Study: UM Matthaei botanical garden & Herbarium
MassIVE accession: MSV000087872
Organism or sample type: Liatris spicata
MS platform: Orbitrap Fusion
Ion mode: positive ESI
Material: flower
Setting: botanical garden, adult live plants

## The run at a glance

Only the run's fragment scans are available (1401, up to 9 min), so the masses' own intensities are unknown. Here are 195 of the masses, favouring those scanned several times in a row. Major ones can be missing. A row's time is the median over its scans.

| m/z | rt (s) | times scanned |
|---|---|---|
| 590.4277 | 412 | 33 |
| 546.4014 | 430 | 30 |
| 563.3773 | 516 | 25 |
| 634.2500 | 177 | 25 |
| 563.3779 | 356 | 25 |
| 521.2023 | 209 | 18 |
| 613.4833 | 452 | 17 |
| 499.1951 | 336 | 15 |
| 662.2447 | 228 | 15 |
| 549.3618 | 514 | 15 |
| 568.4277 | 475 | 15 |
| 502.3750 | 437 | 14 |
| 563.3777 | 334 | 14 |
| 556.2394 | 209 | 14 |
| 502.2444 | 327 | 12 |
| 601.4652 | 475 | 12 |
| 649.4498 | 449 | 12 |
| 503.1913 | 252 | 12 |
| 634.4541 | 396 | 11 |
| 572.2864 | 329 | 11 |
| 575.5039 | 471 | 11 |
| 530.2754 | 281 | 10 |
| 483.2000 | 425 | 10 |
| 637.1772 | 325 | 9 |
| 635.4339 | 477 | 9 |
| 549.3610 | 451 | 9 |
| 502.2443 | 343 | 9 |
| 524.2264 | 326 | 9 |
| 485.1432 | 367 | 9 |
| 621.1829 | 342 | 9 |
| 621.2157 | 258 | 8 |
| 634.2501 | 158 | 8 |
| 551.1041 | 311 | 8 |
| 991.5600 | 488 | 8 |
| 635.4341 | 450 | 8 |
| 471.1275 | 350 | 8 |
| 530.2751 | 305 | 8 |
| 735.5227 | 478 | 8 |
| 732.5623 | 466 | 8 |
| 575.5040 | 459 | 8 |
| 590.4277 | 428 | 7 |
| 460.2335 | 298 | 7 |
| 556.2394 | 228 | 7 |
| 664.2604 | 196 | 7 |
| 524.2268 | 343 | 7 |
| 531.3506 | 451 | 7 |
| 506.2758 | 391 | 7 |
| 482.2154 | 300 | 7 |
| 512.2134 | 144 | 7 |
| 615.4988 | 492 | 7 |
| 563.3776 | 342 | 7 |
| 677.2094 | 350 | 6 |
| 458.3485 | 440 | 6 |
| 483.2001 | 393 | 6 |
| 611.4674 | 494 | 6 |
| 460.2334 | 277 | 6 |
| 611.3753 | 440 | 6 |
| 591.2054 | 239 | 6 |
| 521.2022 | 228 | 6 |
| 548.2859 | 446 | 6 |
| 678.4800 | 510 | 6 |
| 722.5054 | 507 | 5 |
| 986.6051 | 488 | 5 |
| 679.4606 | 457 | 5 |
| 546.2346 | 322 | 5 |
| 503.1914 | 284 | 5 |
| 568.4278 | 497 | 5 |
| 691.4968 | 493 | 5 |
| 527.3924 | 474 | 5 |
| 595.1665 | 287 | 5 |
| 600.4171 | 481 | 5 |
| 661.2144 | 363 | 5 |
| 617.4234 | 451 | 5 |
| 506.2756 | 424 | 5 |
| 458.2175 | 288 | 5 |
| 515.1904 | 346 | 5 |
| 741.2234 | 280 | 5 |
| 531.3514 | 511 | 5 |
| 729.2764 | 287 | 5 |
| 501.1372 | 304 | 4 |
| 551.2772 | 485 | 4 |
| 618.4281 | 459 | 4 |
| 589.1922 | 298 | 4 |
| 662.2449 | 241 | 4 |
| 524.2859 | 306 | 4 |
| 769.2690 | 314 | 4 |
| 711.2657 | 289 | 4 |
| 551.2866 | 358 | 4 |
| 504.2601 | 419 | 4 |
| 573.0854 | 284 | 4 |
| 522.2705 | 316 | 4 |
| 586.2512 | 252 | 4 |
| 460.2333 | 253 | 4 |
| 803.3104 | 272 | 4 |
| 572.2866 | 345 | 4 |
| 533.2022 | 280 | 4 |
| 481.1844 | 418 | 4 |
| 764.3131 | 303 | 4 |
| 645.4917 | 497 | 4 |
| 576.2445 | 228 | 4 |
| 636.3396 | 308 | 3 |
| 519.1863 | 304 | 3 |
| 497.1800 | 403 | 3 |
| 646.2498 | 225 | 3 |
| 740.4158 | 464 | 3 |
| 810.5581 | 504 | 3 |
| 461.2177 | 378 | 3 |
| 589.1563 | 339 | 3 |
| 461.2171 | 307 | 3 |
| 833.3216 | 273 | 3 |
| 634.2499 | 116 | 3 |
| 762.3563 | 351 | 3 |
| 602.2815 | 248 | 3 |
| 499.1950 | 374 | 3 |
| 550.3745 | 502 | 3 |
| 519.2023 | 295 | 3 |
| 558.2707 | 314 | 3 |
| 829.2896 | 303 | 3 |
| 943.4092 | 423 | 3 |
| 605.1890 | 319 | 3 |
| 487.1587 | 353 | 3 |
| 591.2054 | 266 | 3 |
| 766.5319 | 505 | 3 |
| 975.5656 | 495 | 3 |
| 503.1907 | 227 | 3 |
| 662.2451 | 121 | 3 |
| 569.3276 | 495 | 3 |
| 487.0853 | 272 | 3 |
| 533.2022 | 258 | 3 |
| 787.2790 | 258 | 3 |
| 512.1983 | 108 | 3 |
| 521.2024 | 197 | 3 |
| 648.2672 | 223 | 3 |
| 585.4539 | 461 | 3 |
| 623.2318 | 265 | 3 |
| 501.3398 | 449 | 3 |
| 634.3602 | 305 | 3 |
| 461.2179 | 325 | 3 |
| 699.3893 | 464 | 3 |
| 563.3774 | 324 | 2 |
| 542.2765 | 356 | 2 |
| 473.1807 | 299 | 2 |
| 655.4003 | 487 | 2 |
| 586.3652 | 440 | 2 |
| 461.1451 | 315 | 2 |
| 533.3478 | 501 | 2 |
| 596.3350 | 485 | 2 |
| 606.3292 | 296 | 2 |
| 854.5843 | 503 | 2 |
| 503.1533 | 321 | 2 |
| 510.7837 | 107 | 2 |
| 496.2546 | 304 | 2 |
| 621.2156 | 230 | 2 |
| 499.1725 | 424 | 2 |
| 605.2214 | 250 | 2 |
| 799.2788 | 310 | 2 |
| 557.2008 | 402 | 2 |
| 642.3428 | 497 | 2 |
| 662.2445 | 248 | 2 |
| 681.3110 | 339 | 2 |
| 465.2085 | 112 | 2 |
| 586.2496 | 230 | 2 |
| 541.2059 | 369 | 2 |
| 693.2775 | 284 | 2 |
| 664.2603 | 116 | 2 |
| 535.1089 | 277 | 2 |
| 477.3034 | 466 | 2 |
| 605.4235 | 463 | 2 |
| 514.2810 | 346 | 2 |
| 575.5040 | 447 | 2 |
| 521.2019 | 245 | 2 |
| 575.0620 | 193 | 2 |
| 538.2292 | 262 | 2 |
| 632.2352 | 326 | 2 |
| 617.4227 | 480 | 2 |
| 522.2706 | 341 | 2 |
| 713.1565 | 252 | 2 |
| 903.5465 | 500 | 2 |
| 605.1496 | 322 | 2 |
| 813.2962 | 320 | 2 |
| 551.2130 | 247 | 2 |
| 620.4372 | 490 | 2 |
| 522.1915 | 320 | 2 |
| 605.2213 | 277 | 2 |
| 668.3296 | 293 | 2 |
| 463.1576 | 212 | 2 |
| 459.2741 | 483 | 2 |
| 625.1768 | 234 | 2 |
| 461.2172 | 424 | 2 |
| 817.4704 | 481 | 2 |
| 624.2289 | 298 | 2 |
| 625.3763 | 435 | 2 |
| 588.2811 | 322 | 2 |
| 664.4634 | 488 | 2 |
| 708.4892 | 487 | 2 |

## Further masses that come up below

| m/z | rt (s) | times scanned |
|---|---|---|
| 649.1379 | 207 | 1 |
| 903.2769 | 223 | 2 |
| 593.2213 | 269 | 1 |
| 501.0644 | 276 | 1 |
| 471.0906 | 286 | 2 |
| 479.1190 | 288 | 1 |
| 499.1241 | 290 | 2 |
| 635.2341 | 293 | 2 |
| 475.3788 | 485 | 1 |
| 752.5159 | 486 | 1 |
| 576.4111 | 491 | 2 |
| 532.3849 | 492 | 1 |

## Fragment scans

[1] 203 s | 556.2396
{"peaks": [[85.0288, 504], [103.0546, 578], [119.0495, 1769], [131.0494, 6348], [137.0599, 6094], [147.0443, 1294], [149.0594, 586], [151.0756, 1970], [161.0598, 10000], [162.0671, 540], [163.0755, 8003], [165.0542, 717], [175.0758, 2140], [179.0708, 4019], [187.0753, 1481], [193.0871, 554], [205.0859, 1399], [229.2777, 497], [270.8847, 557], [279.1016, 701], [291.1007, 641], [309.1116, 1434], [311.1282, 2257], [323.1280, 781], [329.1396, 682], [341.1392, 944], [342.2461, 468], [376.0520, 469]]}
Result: [M+NH4]+ of C26H34O12; a weak lead is COc1cc(C(OC2OC(CO)C(O)C(O)C2O)C(CO)Oc2ccc(C=CCO)cc2OC)ccc1O or something close to it. (p = 0.53).
Peaks:
376.0520 C13H14NO12+ (C13H24 lost)
329.1396 C19H21O5+
291.1007 C19H15O3+
279.1016 C18H15O3+
205.0859 C12H13O3+
193.0871 C11H13O3+
187.0753 C12H11O2+
179.0708 C10H11O3+
175.0758 C11H11O2+
165.0542 C9H9O3+
163.0755 C10H11O2+
161.0598 C10H9O2+
151.0756 C9H11O2+
149.0594 C9H9O2+
147.0443 C9H7O2+
137.0599 C8H9O2+
131.0494 C9H7O+
119.0495 C8H7O+
103.0546 C8H7+
85.0288 C4H5O2+

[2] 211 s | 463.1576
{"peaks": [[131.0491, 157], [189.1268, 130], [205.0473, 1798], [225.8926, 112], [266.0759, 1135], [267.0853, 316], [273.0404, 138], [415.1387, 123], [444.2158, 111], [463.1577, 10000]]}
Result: [M+Na]+ of C21H28O10; best candidate, uncertain: COc1cc(C(O)C(CO)Oc2c(OC)cc(C(O)C(O)CO)cc2OC)ccc1O. (p = 0.60).
Ranked candidates for C21H28O10 [M+Na]+:
COc1cc(C(O)C(CO)Oc2c(OC)cc(C(O)C(O)CO)cc2OC)ccc1O: 0.60
something else: 0.40
Peaks:
463.1577 C21H28NaO10+ precursor
415.1387 C20H24NaO8+ (CH4O2 lost)
266.0759 C11H15NaO6+•
205.0473 C9H10NaO4+
189.1268 C13H17O+
131.0491 C9H7O+

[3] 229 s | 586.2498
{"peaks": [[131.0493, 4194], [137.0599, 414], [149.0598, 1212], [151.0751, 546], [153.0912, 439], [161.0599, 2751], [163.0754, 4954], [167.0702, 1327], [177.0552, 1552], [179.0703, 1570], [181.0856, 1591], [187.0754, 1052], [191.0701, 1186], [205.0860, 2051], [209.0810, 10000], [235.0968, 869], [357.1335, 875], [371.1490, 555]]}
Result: [M+NH4]+ of C27H36O13; a weak lead is COc1cc(C=CCO)ccc1OC(CO)C(OC1OC(CO)C(O)C(O)C1O)c1cc(OC)c(O)c(OC)c1 or something close to it. (p = 0.52).
Ranked candidates for C27H36O13 [M+NH4]+:
COc1cc(C=CCO)ccc1OC(CO)C(OC1OC(CO)C(O)C(O)C1O)c1cc(OC)c(O)c(OC)c1: 0.15
COc1cc(C=CCO)ccc1OC(CO)C(O)c1cc(OC)c(OC2OC(CO)C(O)C(O)C2O)c(OC)c1: 0.07
Guaiacylglycerol beta-sinapyl ether 7-O-glucoside, COc1cc(C(OC2OC(CO)C(O)C(O)C2O)C(CO)Oc2c(OC)cc(C=CCO)cc2OC)ccc1O: 0.04
Citrusin B, COc1cc(C(O)C(CO)Oc2c(OC)cc(C=CCO)cc2OC)ccc1OC1OC(CO)C(O)C(O)C1O: 0.03
something else: 0.71
Peaks:
235.0968 C13H15O4+
209.0810 C11H13O4+
205.0860 C12H13O3+
191.0701 C11H11O3+
187.0754 C12H11O2+
181.0856 C10H13O3+
179.0703 C10H11O3+
177.0552 C10H9O3+
167.0702 C9H11O3+
163.0754 C10H11O2+
161.0599 C10H9O2+
153.0912 C9H13O2+
151.0751 C9H11O2+
149.0598 C9H9O2+
137.0599 C8H9O2+
131.0493 C9H7O+

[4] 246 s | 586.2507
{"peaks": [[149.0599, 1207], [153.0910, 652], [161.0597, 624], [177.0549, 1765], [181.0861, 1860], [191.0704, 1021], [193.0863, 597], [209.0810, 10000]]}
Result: [M+NH4]+ of C27H36O13; a weak lead is Citrusin B, COc1cc(C(O)C(CO)Oc2c(OC)cc(C=CCO)cc2OC)ccc1OC1OC(CO)C(O)C(O)C1O or something close to it. (p = 0.52).
Ranked candidates for C27H36O13 [M+NH4]+:
Citrusin B, COc1cc(C(O)C(CO)Oc2c(OC)cc(C=CCO)cc2OC)ccc1OC1OC(CO)C(O)C(O)C1O: 0.30
Guaiacylglycerol beta-sinapyl ether 7-O-glucoside, COc1cc(C(OC2OC(CO)C(O)C(O)C2O)C(CO)Oc2c(OC)cc(C=CCO)cc2OC)ccc1O: 0.11
COc1cc(C(O)C(CO)Oc2c(OC)cc(C=CCOC3OC(CO)C(O)C(O)C3O)cc2OC)ccc1O: 0.03
something else: 0.56
Peaks:
209.0810 C11H13O4+
193.0863 C11H13O3+
191.0704 C11H11O3+
181.0861 C10H13O3+
177.0549 C10H9O3+
161.0597 C10H9O2+
153.0910 C9H13O2+
149.0599 C9H9O2+

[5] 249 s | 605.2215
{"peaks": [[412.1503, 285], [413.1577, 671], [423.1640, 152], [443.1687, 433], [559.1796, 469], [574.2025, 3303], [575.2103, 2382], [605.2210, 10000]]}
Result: [M+Na]+ of C28H38O13; probably Lyoniresinol 9'-glucoside, COc1cc(C2c3c(cc(OC)c(O)c3OC)CC(CO)C2COC2OC(CO)C(O)C(O)C2O)cc(OC)c1O or a near isomer. (p = 0.74).
Ranked candidates for C28H38O13 [M+Na]+:
Lyoniresinol 9'-glucoside, COc1cc(C2c3c(cc(OC)c(O)c3OC)CC(CO)C2COC2OC(CO)C(O)C(O)C2O)cc(OC)c1O: 0.48
Lyoniresinol 9-glucoside, COc1cc(C2c3c(cc(OC)c(O)c3OC)CC(COC3OC(CO)C(O)C(O)C3O)C2CO)cc(OC)c1O: 0.10
5,5'-Dimethoxylariciresinol 4-O-glucoside, COc1cc(CC2COC(c3cc(OC)c(OC4OC(CO)C(O)C(O)C4O)c(OC)c3)C2CO)cc(OC)c1O: 0.05
COc1cc(C2c3cc(OC)c(OC4OC(CO)C(O)C(O)C4O)c(OC)c3CC(CO)C2CO)cc(OC)c1O: 0.04
Tortoside B (Manglieside E), COc1cc(C2OCC(Cc3cc(OC)c(OC4OC(CO)C(O)C(O)C4O)c(OC)c3)C2CO)cc(OC)c1O: 0.04
something else: 0.29
Peaks:
605.2210 C28H38NaO13+ precursor
575.2103 C27H36NaO12+ (CH2O lost)
574.2025 C27H35NaO12+•
559.1796 C26H32NaO12+ (C2H6O lost)
443.1687 C22H28NaO8+ (C6H10O5 lost)

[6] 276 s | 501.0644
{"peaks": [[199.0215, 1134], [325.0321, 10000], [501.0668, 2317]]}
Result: [M+Na]+ of C21H18O13; probably Quercetin-3-O-glucuronide, O=C(O)C1OC(Oc2c(-c3ccc(O)c(O)c3)oc3cc(O)cc(O)c3c2=O)C(O)C(O)C1O or a near isomer. (p = 0.83). Class: Flavonoids.
Peaks:
501.0668 C21H18NaO13+ precursor
325.0321 C15H10NaO7+ (C6H8O6 lost)
199.0215 C6H8NaO6+

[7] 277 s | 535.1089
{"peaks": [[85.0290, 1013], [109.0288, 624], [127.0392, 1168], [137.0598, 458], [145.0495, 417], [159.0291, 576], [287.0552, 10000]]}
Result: [M+H]+ of C24H22O14; probably UNII-Y21Y84KXUM, O=C(O)CC(=O)OCC1OC(Oc2c(-c3ccc(O)cc3)oc3cc(O)cc(O)c3c2=O)C(O)C(O)C1O or a near isomer. (p = 0.76). Class: Flavonoids.
Peaks:
287.0552 C15H11O6+
159.0291 C6H7O5+
145.0495 C6H9O4+
137.0598 C8H9O2+
127.0392 C6H7O3+
109.0288 C6H5O2+
85.0290 C4H5O2+

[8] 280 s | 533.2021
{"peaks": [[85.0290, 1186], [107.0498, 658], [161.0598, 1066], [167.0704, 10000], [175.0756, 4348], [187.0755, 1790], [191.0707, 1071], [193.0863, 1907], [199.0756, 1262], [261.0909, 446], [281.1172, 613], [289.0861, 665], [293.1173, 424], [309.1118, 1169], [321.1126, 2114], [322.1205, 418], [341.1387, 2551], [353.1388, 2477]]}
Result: [M+H-H2O]+ of C27H34O12; a weak lead is COc1cc(C2Oc3c(OC)cc(C=CCO)cc3C2COC2OC(CO)C(O)C(O)C2O)cc(OC)c1O or something close to it. (p = 0.52). Class: 2-arylbenzofuran flavonoids.
Peaks:
353.1388 C21H21O5+ (C6H12O6 lost)
341.1387 C20H21O5+ (C7H12O6 lost)
321.1126 C20H17O4+
309.1118 C19H17O4+
293.1173 C19H17O3+
289.0861 C19H13O3+
281.1172 C18H17O3+
261.0909 C18H13O2+
199.0756 C13H11O2+
193.0863 C11H13O3+
191.0707 C11H11O3+
187.0755 C12H11O2+
175.0756 C11H11O2+
167.0704 C9H11O3+
161.0598 C10H9O2+
107.0498 C7H7O+
85.0290 C4H5O2+

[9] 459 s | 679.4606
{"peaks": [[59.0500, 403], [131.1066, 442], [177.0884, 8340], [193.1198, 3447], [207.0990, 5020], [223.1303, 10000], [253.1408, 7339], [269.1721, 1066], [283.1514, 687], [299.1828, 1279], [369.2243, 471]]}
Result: Likely PPG (11), CC(O)COC(C)COC(C)COC(C)COC(C)COC(C)COC(C)COC(C)COC(C)COC(C)COC(C)CO (C33H68O12, [M+Na]+). (p = 0.77). Class: Organooxygen compounds. This ion alone may not settle the call.
Peaks:
299.1828 C14H28NaO5+
269.1721 C13H26NaO4+
131.1066 C7H15O2+
59.0500 C3H7O+

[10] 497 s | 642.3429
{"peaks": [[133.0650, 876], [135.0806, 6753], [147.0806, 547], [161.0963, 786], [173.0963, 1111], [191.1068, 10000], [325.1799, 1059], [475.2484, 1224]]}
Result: Likely CC(C)(c1ccc(OCC(O)COc2ccc(C(C)(C)c3ccc(OCC4CO4)cc3)cc2)cc1)c1ccc(OCC2CO2)cc1 (C39H44O7, [M+NH4]+). (p = 0.70). Class: Benzene and substituted derivatives.
Ranked candidates for C39H44O7 [M+NH4]+:
CC(C)(c1ccc(OCC(O)COc2ccc(C(C)(C)c3ccc(OCC4CO4)cc3)cc2)cc1)c1ccc(OCC2CO2)cc1: 0.70
something else: 0.30
Peaks:
475.2484 C30H35O5+ (C9H13NO2 lost)
325.1799 C21H25O3+
191.1068 C12H15O2+ (piece *C(C)(C)c1ccc(OCC2CO2)cc1)
173.0963 C12H13O+
161.0963 C11H13O+
147.0806 C10H11O+
135.0806 C9H11O+
133.0650 C9H9O+

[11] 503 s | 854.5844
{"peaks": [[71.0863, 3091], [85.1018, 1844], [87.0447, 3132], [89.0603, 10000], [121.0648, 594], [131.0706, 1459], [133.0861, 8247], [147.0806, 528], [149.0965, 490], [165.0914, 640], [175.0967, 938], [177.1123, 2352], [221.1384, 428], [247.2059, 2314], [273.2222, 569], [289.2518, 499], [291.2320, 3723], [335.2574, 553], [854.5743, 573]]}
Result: [M+NH4]+ of C43H80O15; a weak lead is CCCCCCCCCc1ccc(OCCOCCOCCOCCOCCOCCOCCOCCOCCOCCOCCOCCOCCOCCO)cc1 or something close to it. (p = 0.52). Class: Phenol ethers.
Ranked candidates for C43H80O15 [M+NH4]+:
CCCCCCCCCc1ccc(OCCOCCOCCOCCOCCOCCOCCOCCOCCOCCOCCOCCOCCOCCO)cc1: 0.33
CCC(C)CCC(CC)c1ccc(OCCOCCOCCOCCOCCOCCOCCOCCOCCOCCOCCOCCOCCOCCO)cc1: 0.06
CCCCCCC(C)(C)c1ccc(OCCOCCOCCOCCOCCOCCOCCOCCOCCOCCOCCOCCOCCOCCO)cc1: 0.04
something else: 0.57
Peaks:
854.5743 C43H84NO15+ precursor
335.2574 C21H35O3+
291.2320 C19H31O2+
289.2518 C20H33O+
273.2222 C19H29O+
247.2059 C17H27O+
221.1384 C10H21O5+
177.1123 C8H17O4+
175.0967 C8H15O4+
165.0914 C10H13O2+
149.0965 C10H13O+
147.0806 C10H11O+
133.0861 C6H13O3+
131.0706 C6H11O3+
121.0648 C8H9O+
89.0603 C4H9O2+
87.0447 C4H7O2+
85.1018 C6H13+
71.0863 C5H11+

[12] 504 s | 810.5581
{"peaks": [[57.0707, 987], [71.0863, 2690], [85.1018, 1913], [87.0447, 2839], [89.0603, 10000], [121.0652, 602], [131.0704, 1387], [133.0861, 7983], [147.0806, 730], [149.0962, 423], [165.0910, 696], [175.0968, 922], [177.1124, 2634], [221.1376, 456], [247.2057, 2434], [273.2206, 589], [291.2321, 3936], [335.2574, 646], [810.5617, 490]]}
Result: [M+NH4]+ of C41H76O14; a weak lead is CCCCCCCCCc1ccc(OCCOCCOCCOCCOCCOCCOCCOCCOCCOCCOCCOCCOCCO)cc1 or something close to it. (p = 0.52).
Ranked candidates for C41H76O14 [M+NH4]+:
CCCCCCCCCc1ccc(OCCOCCOCCOCCOCCOCCOCCOCCOCCOCCOCCOCCOCCO)cc1: 0.23
CCCCCCC(C)(C)c1ccc(OCCOCCOCCOCCOCCOCCOCCOCCOCCOCCOCCOCCOCCO)cc1: 0.05
CCC(C)CCC(CC)c1ccc(OCCOCCOCCOCCOCCOCCOCCOCCOCCOCCOCCOCCOCCO)cc1: 0.05
CCCCCC(C)(CC)c1ccc(OCCOCCOCCOCCOCCOCCOCCOCCOCCOCCOCCOCCOCCO)cc1: 0.03
something else: 0.64
Peaks:
810.5617 C41H80NO14+ precursor
335.2574 C21H35O3+
291.2321 C19H31O2+
273.2206 C19H29O+
247.2057 C17H27O+
221.1376 C10H21O5+
177.1124 C8H17O4+
175.0968 C8H15O4+
165.0910 C10H13O2+
149.0962 C10H13O+
147.0806 C10H11O+
133.0861 C6H13O3+
131.0704 C6H11O3+
121.0652 C8H9O+
89.0603 C4H9O2+
87.0447 C4H7O2+
85.1018 C6H13+
71.0863 C5H11+
57.0707 C4H9+

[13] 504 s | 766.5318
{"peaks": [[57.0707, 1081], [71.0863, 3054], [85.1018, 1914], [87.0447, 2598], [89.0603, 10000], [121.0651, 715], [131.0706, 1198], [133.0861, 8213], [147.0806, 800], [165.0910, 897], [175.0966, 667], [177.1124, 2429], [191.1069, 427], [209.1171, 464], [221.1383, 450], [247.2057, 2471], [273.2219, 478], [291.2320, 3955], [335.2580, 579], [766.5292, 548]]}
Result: [M+NH4]+ of C39H72O13; a weak lead is CCCCCCCCCc1ccc(OCCOCCOCCOCCOCCOCCOCCOCCOCCOCCOCCOCCO)cc1 or something close to it. (p = 0.52).
Ranked candidates for C39H72O13 [M+NH4]+:
CCCCCCCCCc1ccc(OCCOCCOCCOCCOCCOCCOCCOCCOCCOCCOCCOCCO)cc1: 0.33
CCCCCCC(C)(C)c1ccc(OCCOCCOCCOCCOCCOCCOCCOCCOCCOCCOCCOCCO)cc1: 0.04
something else: 0.63
Peaks:
766.5292 C39H76NO13+ precursor
335.2580 C21H35O3+
291.2320 C19H31O2+
273.2219 C19H29O+
247.2057 C17H27O+
221.1383 C10H21O5+
209.1171 C12H17O3+
191.1069 C12H15O2+
177.1124 C8H17O4+
175.0966 C8H15O4+
165.0910 C10H13O2+
147.0806 C10H11O+
133.0861 C6H13O3+
131.0706 C6H11O3+
121.0651 C8H9O+
89.0603 C4H9O2+
87.0447 C4H7O2+
85.1018 C6H13+
71.0863 C5H11+
57.0707 C4H9+

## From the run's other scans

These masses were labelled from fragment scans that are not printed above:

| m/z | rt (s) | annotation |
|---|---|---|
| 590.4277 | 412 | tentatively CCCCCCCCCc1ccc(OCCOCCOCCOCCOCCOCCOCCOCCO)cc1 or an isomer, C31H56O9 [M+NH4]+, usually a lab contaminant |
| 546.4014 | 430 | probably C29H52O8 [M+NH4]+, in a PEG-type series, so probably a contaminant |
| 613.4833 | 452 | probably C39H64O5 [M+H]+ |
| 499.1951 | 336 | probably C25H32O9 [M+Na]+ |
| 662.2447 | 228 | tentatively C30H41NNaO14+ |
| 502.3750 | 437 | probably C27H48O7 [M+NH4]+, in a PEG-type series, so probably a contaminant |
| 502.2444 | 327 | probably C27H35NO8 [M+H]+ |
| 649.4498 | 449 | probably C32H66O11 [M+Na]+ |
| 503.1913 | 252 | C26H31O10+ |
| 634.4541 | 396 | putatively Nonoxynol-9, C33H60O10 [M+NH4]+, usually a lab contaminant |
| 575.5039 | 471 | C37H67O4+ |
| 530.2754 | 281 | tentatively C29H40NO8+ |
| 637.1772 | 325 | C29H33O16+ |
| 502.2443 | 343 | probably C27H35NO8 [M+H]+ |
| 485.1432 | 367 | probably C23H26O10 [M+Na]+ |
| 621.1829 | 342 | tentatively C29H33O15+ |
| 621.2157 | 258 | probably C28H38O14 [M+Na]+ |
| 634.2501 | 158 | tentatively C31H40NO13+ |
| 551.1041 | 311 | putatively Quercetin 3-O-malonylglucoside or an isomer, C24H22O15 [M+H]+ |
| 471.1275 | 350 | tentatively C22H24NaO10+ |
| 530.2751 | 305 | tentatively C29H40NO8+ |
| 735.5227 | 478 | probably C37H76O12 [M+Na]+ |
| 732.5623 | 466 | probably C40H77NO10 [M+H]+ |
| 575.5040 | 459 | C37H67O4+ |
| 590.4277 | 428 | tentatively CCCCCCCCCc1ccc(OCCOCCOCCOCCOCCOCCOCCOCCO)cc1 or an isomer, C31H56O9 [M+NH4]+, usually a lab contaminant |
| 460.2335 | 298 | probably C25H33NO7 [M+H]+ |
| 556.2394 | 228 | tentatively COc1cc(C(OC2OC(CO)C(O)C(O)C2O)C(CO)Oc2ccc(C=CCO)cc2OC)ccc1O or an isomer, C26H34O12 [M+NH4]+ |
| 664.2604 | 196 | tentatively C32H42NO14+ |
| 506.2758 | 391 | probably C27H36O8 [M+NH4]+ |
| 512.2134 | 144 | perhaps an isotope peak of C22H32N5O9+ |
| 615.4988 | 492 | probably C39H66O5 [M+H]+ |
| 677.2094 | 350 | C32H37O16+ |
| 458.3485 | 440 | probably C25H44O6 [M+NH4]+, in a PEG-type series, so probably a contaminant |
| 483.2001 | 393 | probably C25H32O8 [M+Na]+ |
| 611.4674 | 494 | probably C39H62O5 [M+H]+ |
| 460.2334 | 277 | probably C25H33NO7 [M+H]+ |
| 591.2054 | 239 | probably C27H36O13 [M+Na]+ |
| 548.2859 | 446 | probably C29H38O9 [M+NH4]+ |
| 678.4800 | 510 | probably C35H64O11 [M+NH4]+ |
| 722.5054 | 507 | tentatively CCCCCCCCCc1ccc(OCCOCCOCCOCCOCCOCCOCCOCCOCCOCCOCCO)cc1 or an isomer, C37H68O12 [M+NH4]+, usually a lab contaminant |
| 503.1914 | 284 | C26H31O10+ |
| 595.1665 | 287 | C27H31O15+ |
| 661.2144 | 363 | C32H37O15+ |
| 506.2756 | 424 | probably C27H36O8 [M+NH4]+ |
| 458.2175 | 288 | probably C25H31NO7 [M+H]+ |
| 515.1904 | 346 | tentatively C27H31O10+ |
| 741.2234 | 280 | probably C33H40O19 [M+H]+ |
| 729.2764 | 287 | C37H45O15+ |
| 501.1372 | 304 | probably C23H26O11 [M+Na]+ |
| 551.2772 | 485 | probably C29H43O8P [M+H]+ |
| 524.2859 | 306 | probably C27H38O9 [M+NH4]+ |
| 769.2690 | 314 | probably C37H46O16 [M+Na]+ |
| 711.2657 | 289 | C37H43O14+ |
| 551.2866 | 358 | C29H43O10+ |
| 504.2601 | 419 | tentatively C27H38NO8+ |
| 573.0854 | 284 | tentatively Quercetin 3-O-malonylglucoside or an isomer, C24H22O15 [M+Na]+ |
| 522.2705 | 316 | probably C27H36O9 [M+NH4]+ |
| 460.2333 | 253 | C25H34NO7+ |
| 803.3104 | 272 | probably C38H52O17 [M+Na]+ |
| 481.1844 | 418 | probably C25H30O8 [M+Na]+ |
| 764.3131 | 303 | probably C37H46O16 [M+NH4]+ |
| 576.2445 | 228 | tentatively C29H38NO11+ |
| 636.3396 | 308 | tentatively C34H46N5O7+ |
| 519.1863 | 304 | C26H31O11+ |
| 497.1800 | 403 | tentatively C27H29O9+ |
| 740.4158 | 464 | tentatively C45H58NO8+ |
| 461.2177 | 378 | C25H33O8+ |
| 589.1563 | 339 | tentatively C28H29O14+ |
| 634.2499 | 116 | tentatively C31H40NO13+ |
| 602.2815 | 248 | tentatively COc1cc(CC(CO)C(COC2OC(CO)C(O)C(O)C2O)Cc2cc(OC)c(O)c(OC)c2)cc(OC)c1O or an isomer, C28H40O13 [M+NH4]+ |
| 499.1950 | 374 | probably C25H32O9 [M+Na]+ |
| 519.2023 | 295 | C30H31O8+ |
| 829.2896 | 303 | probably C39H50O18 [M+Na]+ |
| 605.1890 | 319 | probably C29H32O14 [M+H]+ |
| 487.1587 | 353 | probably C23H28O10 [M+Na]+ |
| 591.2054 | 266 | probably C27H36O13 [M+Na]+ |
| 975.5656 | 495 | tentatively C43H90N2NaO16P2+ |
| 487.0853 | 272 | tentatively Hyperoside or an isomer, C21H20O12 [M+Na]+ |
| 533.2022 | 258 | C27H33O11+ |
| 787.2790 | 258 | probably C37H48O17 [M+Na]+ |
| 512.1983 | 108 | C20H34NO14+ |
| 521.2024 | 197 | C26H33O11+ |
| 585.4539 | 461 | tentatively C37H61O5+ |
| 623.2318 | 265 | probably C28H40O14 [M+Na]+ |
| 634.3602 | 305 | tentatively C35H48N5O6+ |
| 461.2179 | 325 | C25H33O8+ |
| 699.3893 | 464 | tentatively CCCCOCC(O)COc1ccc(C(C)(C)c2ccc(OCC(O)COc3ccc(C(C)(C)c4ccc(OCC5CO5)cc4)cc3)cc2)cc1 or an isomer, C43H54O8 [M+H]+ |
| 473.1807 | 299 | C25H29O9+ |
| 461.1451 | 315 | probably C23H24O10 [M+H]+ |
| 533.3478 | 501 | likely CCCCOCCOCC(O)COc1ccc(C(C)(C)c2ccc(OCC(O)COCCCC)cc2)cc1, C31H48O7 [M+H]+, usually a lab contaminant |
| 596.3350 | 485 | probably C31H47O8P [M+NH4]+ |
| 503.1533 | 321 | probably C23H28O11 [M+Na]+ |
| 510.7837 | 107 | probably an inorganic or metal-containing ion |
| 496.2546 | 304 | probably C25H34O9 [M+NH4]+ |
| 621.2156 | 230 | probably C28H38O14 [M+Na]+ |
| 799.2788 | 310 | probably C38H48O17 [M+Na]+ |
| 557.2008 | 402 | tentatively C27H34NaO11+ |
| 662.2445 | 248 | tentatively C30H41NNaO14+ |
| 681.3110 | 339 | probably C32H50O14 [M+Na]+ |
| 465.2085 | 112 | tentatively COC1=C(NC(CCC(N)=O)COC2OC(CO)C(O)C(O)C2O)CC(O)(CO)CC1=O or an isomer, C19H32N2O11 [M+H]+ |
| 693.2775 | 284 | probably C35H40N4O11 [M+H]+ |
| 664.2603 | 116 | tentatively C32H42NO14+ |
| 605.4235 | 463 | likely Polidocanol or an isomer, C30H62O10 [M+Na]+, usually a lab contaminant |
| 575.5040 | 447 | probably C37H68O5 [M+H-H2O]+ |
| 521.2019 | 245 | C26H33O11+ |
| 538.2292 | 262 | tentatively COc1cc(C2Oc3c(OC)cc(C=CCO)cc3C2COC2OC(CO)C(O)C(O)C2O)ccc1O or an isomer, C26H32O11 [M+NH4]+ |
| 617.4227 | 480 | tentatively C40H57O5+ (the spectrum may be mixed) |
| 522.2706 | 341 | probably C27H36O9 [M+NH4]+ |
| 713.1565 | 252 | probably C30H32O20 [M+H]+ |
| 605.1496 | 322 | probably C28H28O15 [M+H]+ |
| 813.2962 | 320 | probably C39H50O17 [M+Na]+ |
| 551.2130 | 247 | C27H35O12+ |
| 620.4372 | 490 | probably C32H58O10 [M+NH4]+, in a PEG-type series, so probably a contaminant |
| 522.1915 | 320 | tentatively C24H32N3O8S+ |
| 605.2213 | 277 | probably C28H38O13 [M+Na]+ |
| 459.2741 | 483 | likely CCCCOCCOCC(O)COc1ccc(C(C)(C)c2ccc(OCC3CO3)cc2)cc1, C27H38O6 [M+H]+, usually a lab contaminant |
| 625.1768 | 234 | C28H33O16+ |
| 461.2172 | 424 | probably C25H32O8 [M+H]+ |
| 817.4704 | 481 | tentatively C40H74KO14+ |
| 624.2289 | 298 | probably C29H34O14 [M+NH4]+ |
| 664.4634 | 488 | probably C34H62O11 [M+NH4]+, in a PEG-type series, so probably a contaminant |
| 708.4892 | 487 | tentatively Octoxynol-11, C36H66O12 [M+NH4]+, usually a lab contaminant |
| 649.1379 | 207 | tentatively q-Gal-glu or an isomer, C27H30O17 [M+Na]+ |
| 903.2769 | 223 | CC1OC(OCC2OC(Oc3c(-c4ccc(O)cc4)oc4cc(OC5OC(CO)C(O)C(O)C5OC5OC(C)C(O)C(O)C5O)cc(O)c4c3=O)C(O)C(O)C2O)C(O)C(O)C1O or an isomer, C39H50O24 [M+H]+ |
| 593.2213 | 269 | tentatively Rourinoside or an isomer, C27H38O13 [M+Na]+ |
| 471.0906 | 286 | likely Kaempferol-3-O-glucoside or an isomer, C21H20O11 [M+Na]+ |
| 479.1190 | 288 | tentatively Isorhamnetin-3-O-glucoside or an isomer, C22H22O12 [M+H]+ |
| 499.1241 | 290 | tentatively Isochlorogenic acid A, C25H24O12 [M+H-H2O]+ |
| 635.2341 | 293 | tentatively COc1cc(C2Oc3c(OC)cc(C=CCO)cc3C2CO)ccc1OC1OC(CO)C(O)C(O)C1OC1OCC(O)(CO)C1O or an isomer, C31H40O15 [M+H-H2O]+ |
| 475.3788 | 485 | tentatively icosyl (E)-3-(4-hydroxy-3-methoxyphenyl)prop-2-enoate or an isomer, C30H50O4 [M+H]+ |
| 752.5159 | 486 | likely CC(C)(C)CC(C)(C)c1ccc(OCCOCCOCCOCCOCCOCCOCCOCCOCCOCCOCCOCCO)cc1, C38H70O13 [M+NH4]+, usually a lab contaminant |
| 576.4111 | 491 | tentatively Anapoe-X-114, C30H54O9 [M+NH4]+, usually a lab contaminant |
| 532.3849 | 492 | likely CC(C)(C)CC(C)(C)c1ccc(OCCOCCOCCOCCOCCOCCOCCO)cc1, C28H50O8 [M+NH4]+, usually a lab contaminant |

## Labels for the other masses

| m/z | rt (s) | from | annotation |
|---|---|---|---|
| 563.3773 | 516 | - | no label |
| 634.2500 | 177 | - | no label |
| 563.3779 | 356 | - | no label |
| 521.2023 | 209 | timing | probably [M+H-H2O]+ of the molecule that gives 556.2394 (C26H34O12) |
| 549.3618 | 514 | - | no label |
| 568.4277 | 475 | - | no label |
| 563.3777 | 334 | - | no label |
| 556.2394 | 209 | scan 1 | tentatively COc1cc(C(OC2OC(CO)C(O)C(O)C2O)C(CO)Oc2ccc(C=CCO)cc2OC)ccc1O or an isomer, C26H34O12 [M+NH4]+ |
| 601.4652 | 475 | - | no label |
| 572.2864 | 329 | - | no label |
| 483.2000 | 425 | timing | probably [M+Na]+ of the molecule that gives 461.2172 (C25H32O8) |
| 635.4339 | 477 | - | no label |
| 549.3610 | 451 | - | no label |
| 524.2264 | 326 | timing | probably [M+Na]+ of the molecule that gives 502.2444 (C27H35NO8) |
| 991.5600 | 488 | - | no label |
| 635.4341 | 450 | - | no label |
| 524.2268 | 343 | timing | probably [M+Na]+ of the molecule that gives 502.2443 (C27H35NO8) |
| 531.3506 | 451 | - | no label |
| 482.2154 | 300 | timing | probably [M+Na]+ of the molecule that gives 460.2335 (C25H33NO7) |
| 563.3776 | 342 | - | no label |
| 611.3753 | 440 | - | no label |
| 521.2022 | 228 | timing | probably [M+H-H2O]+ of the molecule that gives 556.2394 (C26H34O12) |
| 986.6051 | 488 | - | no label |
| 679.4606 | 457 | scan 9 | likely PPG (11), C33H68O12 [M+Na]+, usually a lab contaminant |
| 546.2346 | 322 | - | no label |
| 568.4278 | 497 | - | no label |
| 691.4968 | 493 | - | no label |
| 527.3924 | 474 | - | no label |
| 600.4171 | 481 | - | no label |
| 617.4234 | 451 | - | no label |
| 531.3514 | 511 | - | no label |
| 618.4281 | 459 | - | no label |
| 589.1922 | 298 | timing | probably [M+H-H2O]+ of the molecule that gives 624.2289 (C29H34O14) |
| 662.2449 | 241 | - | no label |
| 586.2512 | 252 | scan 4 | tentatively Citrusin B or an isomer, C27H36O13 [M+NH4]+ |
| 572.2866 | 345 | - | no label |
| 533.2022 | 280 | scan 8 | tentatively COc1cc(C2Oc3c(OC)cc(C=CCO)cc3C2COC2OC(CO)C(O)C(O)C2O)cc(OC)c1O or an isomer, C27H34O12 [M+H-H2O]+ |
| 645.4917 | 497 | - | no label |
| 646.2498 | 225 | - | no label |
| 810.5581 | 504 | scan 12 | tentatively CCCCCCCCCc1ccc(OCCOCCOCCOCCOCCOCCOCCOCCOCCOCCOCCOCCOCCO)cc1 or an isomer, C41H76O14 [M+NH4]+, usually a lab contaminant |
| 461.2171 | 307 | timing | probably [M+H-H2O]+ of the molecule that gives 496.2546 (C25H34O9) |
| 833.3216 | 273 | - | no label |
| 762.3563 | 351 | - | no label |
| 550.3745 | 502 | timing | probably [M+NH4]+ of the molecule that gives 533.3478 (C31H48O7), usually a lab contaminant |
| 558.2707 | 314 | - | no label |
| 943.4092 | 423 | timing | probably [2M+Na]+ of the molecule that gives 461.2172 (C25H32O8) |
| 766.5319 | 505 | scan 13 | tentatively CCCCCCCCCc1ccc(OCCOCCOCCOCCOCCOCCOCCOCCOCCOCCOCCOCCO)cc1 or an isomer, C39H72O13 [M+NH4]+, usually a lab contaminant |
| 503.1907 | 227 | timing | probably [M+H-2H2O]+ of the molecule that gives 556.2394 (C26H34O12) |
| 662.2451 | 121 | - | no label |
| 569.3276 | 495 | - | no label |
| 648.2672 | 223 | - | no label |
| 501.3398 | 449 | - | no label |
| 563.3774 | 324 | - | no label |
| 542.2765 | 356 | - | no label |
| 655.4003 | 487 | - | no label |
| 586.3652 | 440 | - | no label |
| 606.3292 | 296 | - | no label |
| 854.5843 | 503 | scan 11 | tentatively CCCCCCCCCc1ccc(OCCOCCOCCOCCOCCOCCOCCOCCOCCOCCOCCOCCOCCOCCO)cc1 or an isomer, C43H80O15 [M+NH4]+, usually a lab contaminant |
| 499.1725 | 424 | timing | probably [M+K]+ of the molecule that gives 461.2172 (C25H32O8) |
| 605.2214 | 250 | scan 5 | likely Lyoniresinol 9'-glucoside or an isomer, C28H38O13 [M+Na]+ |
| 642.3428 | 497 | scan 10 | likely CC(C)(c1ccc(OCC(O)COc2ccc(C(C)(C)c3ccc(OCC4CO4)cc3)cc2)cc1)c1ccc(OCC2CO2)cc1, C39H44O7 [M+NH4]+, usually a lab contaminant |
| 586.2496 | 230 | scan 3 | tentatively COc1cc(C=CCO)ccc1OC(CO)C(OC1OC(CO)C(O)C(O)C1O)c1cc(OC)c(O)c(OC)c1 or an isomer, C27H36O13 [M+NH4]+ |
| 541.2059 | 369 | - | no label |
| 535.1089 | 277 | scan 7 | likely UNII-Y21Y84KXUM or an isomer, C24H22O14 [M+H]+ |
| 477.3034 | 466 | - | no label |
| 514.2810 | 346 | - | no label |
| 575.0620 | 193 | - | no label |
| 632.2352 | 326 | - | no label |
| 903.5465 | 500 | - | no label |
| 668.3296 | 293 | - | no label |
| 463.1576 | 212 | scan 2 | tentatively COc1cc(C(O)C(CO)Oc2c(OC)cc(C(O)C(O)CO)cc2OC)ccc1O, C21H28O10 [M+Na]+ |
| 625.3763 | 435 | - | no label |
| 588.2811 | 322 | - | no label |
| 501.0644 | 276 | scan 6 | likely Quercetin-3-O-glucuronide or an isomer, C21H18O13 [M+Na]+ |

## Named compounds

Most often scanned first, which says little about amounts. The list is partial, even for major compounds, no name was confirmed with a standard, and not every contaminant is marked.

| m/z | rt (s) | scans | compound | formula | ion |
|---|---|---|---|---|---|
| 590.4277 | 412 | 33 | tentatively CCCCCCCCCc1ccc(OCCOCCOCCOCCOCCOCCOCCOCCO)cc1 or an isomer, usually a lab contaminant | C31H56O9 | [M+NH4]+ |
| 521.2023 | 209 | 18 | tentatively COc1cc(C(OC2OC(CO)C(O)C(O)C2O)C(CO)Oc2ccc(C=CCO)cc2OC)ccc1O or an isomer | C26H34O12 | probably [M+H-H2O]+ |
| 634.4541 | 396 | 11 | putatively Nonoxynol-9, usually a lab contaminant | C33H60O10 | [M+NH4]+ |
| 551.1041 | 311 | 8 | putatively Quercetin 3-O-malonylglucoside or an isomer | C24H22O15 | [M+H]+ |
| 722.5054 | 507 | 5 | tentatively CCCCCCCCCc1ccc(OCCOCCOCCOCCOCCOCCOCCOCCOCCOCCOCCO)cc1 or an isomer, usually a lab contaminant | C37H68O12 | [M+NH4]+ |
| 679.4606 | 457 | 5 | likely PPG (11), usually a lab contaminant | C33H68O12 | [M+Na]+ |
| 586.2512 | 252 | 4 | tentatively Citrusin B or an isomer | C27H36O13 | [M+NH4]+ |
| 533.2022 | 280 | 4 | tentatively COc1cc(C2Oc3c(OC)cc(C=CCO)cc3C2COC2OC(CO)C(O)C(O)C2O)cc(OC)c1O or an isomer | C27H34O12 | [M+H-H2O]+ |
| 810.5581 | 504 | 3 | tentatively CCCCCCCCCc1ccc(OCCOCCOCCOCCOCCOCCOCCOCCOCCOCCOCCOCCOCCO)cc1 or an isomer, usually a lab contaminant | C41H76O14 | [M+NH4]+ |
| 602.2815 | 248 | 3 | tentatively COc1cc(CC(CO)C(COC2OC(CO)C(O)C(O)C2O)Cc2cc(OC)c(O)c(OC)c2)cc(OC)c1O or an isomer | C28H40O13 | [M+NH4]+ |
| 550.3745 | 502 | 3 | likely CCCCOCCOCC(O)COc1ccc(C(C)(C)c2ccc(OCC(O)COCCCC)cc2)cc1, usually a lab contaminant | C31H48O7 | probably [M+NH4]+ |
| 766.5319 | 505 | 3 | tentatively CCCCCCCCCc1ccc(OCCOCCOCCOCCOCCOCCOCCOCCOCCOCCOCCOCCO)cc1 or an isomer, usually a lab contaminant | C39H72O13 | [M+NH4]+ |
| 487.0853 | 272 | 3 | tentatively Hyperoside or an isomer | C21H20O12 | [M+Na]+ |
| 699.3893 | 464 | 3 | tentatively CCCCOCC(O)COc1ccc(C(C)(C)c2ccc(OCC(O)COc3ccc(C(C)(C)c4ccc(OCC5CO5)cc4)cc3)cc2)cc1 or an isomer | C43H54O8 | [M+H]+ |
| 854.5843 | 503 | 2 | tentatively CCCCCCCCCc1ccc(OCCOCCOCCOCCOCCOCCOCCOCCOCCOCCOCCOCCOCCOCCO)cc1 or an isomer, usually a lab contaminant | C43H80O15 | [M+NH4]+ |
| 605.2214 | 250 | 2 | likely Lyoniresinol 9'-glucoside or an isomer | C28H38O13 | [M+Na]+ |
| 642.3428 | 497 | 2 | likely CC(C)(c1ccc(OCC(O)COc2ccc(C(C)(C)c3ccc(OCC4CO4)cc3)cc2)cc1)c1ccc(OCC2CO2)cc1, usually a lab contaminant | C39H44O7 | [M+NH4]+ |
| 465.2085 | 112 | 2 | tentatively COC1=C(NC(CCC(N)=O)COC2OC(CO)C(O)C(O)C2O)CC(O)(CO)CC1=O or an isomer | C19H32N2O11 | [M+H]+ |
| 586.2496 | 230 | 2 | tentatively COc1cc(C=CCO)ccc1OC(CO)C(OC1OC(CO)C(O)C(O)C1O)c1cc(OC)c(O)c(OC)c1 or an isomer | C27H36O13 | [M+NH4]+ |
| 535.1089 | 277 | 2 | likely UNII-Y21Y84KXUM or an isomer | C24H22O14 | [M+H]+ |
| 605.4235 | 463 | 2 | likely Polidocanol or an isomer, usually a lab contaminant | C30H62O10 | [M+Na]+ |
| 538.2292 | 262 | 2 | tentatively COc1cc(C2Oc3c(OC)cc(C=CCO)cc3C2COC2OC(CO)C(O)C(O)C2O)ccc1O or an isomer | C26H32O11 | [M+NH4]+ |
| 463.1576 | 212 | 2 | tentatively COc1cc(C(O)C(CO)Oc2c(OC)cc(C(O)C(O)CO)cc2OC)ccc1O | C21H28O10 | [M+Na]+ |
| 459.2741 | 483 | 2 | likely CCCCOCCOCC(O)COc1ccc(C(C)(C)c2ccc(OCC3CO3)cc2)cc1, usually a lab contaminant | C27H38O6 | [M+H]+ |
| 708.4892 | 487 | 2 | tentatively Octoxynol-11, usually a lab contaminant | C36H66O12 | [M+NH4]+ |
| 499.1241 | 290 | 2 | tentatively Isochlorogenic acid A | C25H24O12 | [M+H-H2O]+ |
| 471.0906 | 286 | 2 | likely Kaempferol-3-O-glucoside or an isomer | C21H20O11 | [M+Na]+ |
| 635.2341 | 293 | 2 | tentatively COc1cc(C2Oc3c(OC)cc(C=CCO)cc3C2CO)ccc1OC1OC(CO)C(O)C(O)C1OC1OCC(O)(CO)C1O or an isomer | C31H40O15 | [M+H-H2O]+ |
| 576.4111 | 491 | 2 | tentatively Anapoe-X-114, usually a lab contaminant | C30H54O9 | [M+NH4]+ |
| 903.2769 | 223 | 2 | CC1OC(OCC2OC(Oc3c(-c4ccc(O)cc4)oc4cc(OC5OC(CO)C(O)C(O)C5OC5OC(C)C(O)C(O)C5O)cc(O)c4c3=O)C(O)C(O)C2O)C(O)C(O)C1O or an isomer | C39H50O24 | [M+H]+ |
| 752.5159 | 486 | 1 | likely CC(C)(C)CC(C)(C)c1ccc(OCCOCCOCCOCCOCCOCCOCCOCCOCCOCCOCCOCCO)cc1, usually a lab contaminant | C38H70O13 | [M+NH4]+ |
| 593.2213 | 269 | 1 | tentatively Rourinoside or an isomer | C27H38O13 | [M+Na]+ |
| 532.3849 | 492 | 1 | likely CC(C)(C)CC(C)(C)c1ccc(OCCOCCOCCOCCOCCOCCOCCO)cc1, usually a lab contaminant | C28H50O8 | [M+NH4]+ |
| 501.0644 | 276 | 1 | likely Quercetin-3-O-glucuronide or an isomer | C21H18O13 | [M+Na]+ |
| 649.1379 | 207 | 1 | tentatively q-Gal-glu or an isomer | C27H30O17 | [M+Na]+ |
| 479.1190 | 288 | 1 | tentatively Isorhamnetin-3-O-glucoside or an isomer | C22H22O12 | [M+H]+ |
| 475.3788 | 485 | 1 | tentatively icosyl (E)-3-(4-hydroxy-3-methoxyphenyl)prop-2-enoate or an isomer | C30H50O4 | [M+H]+ |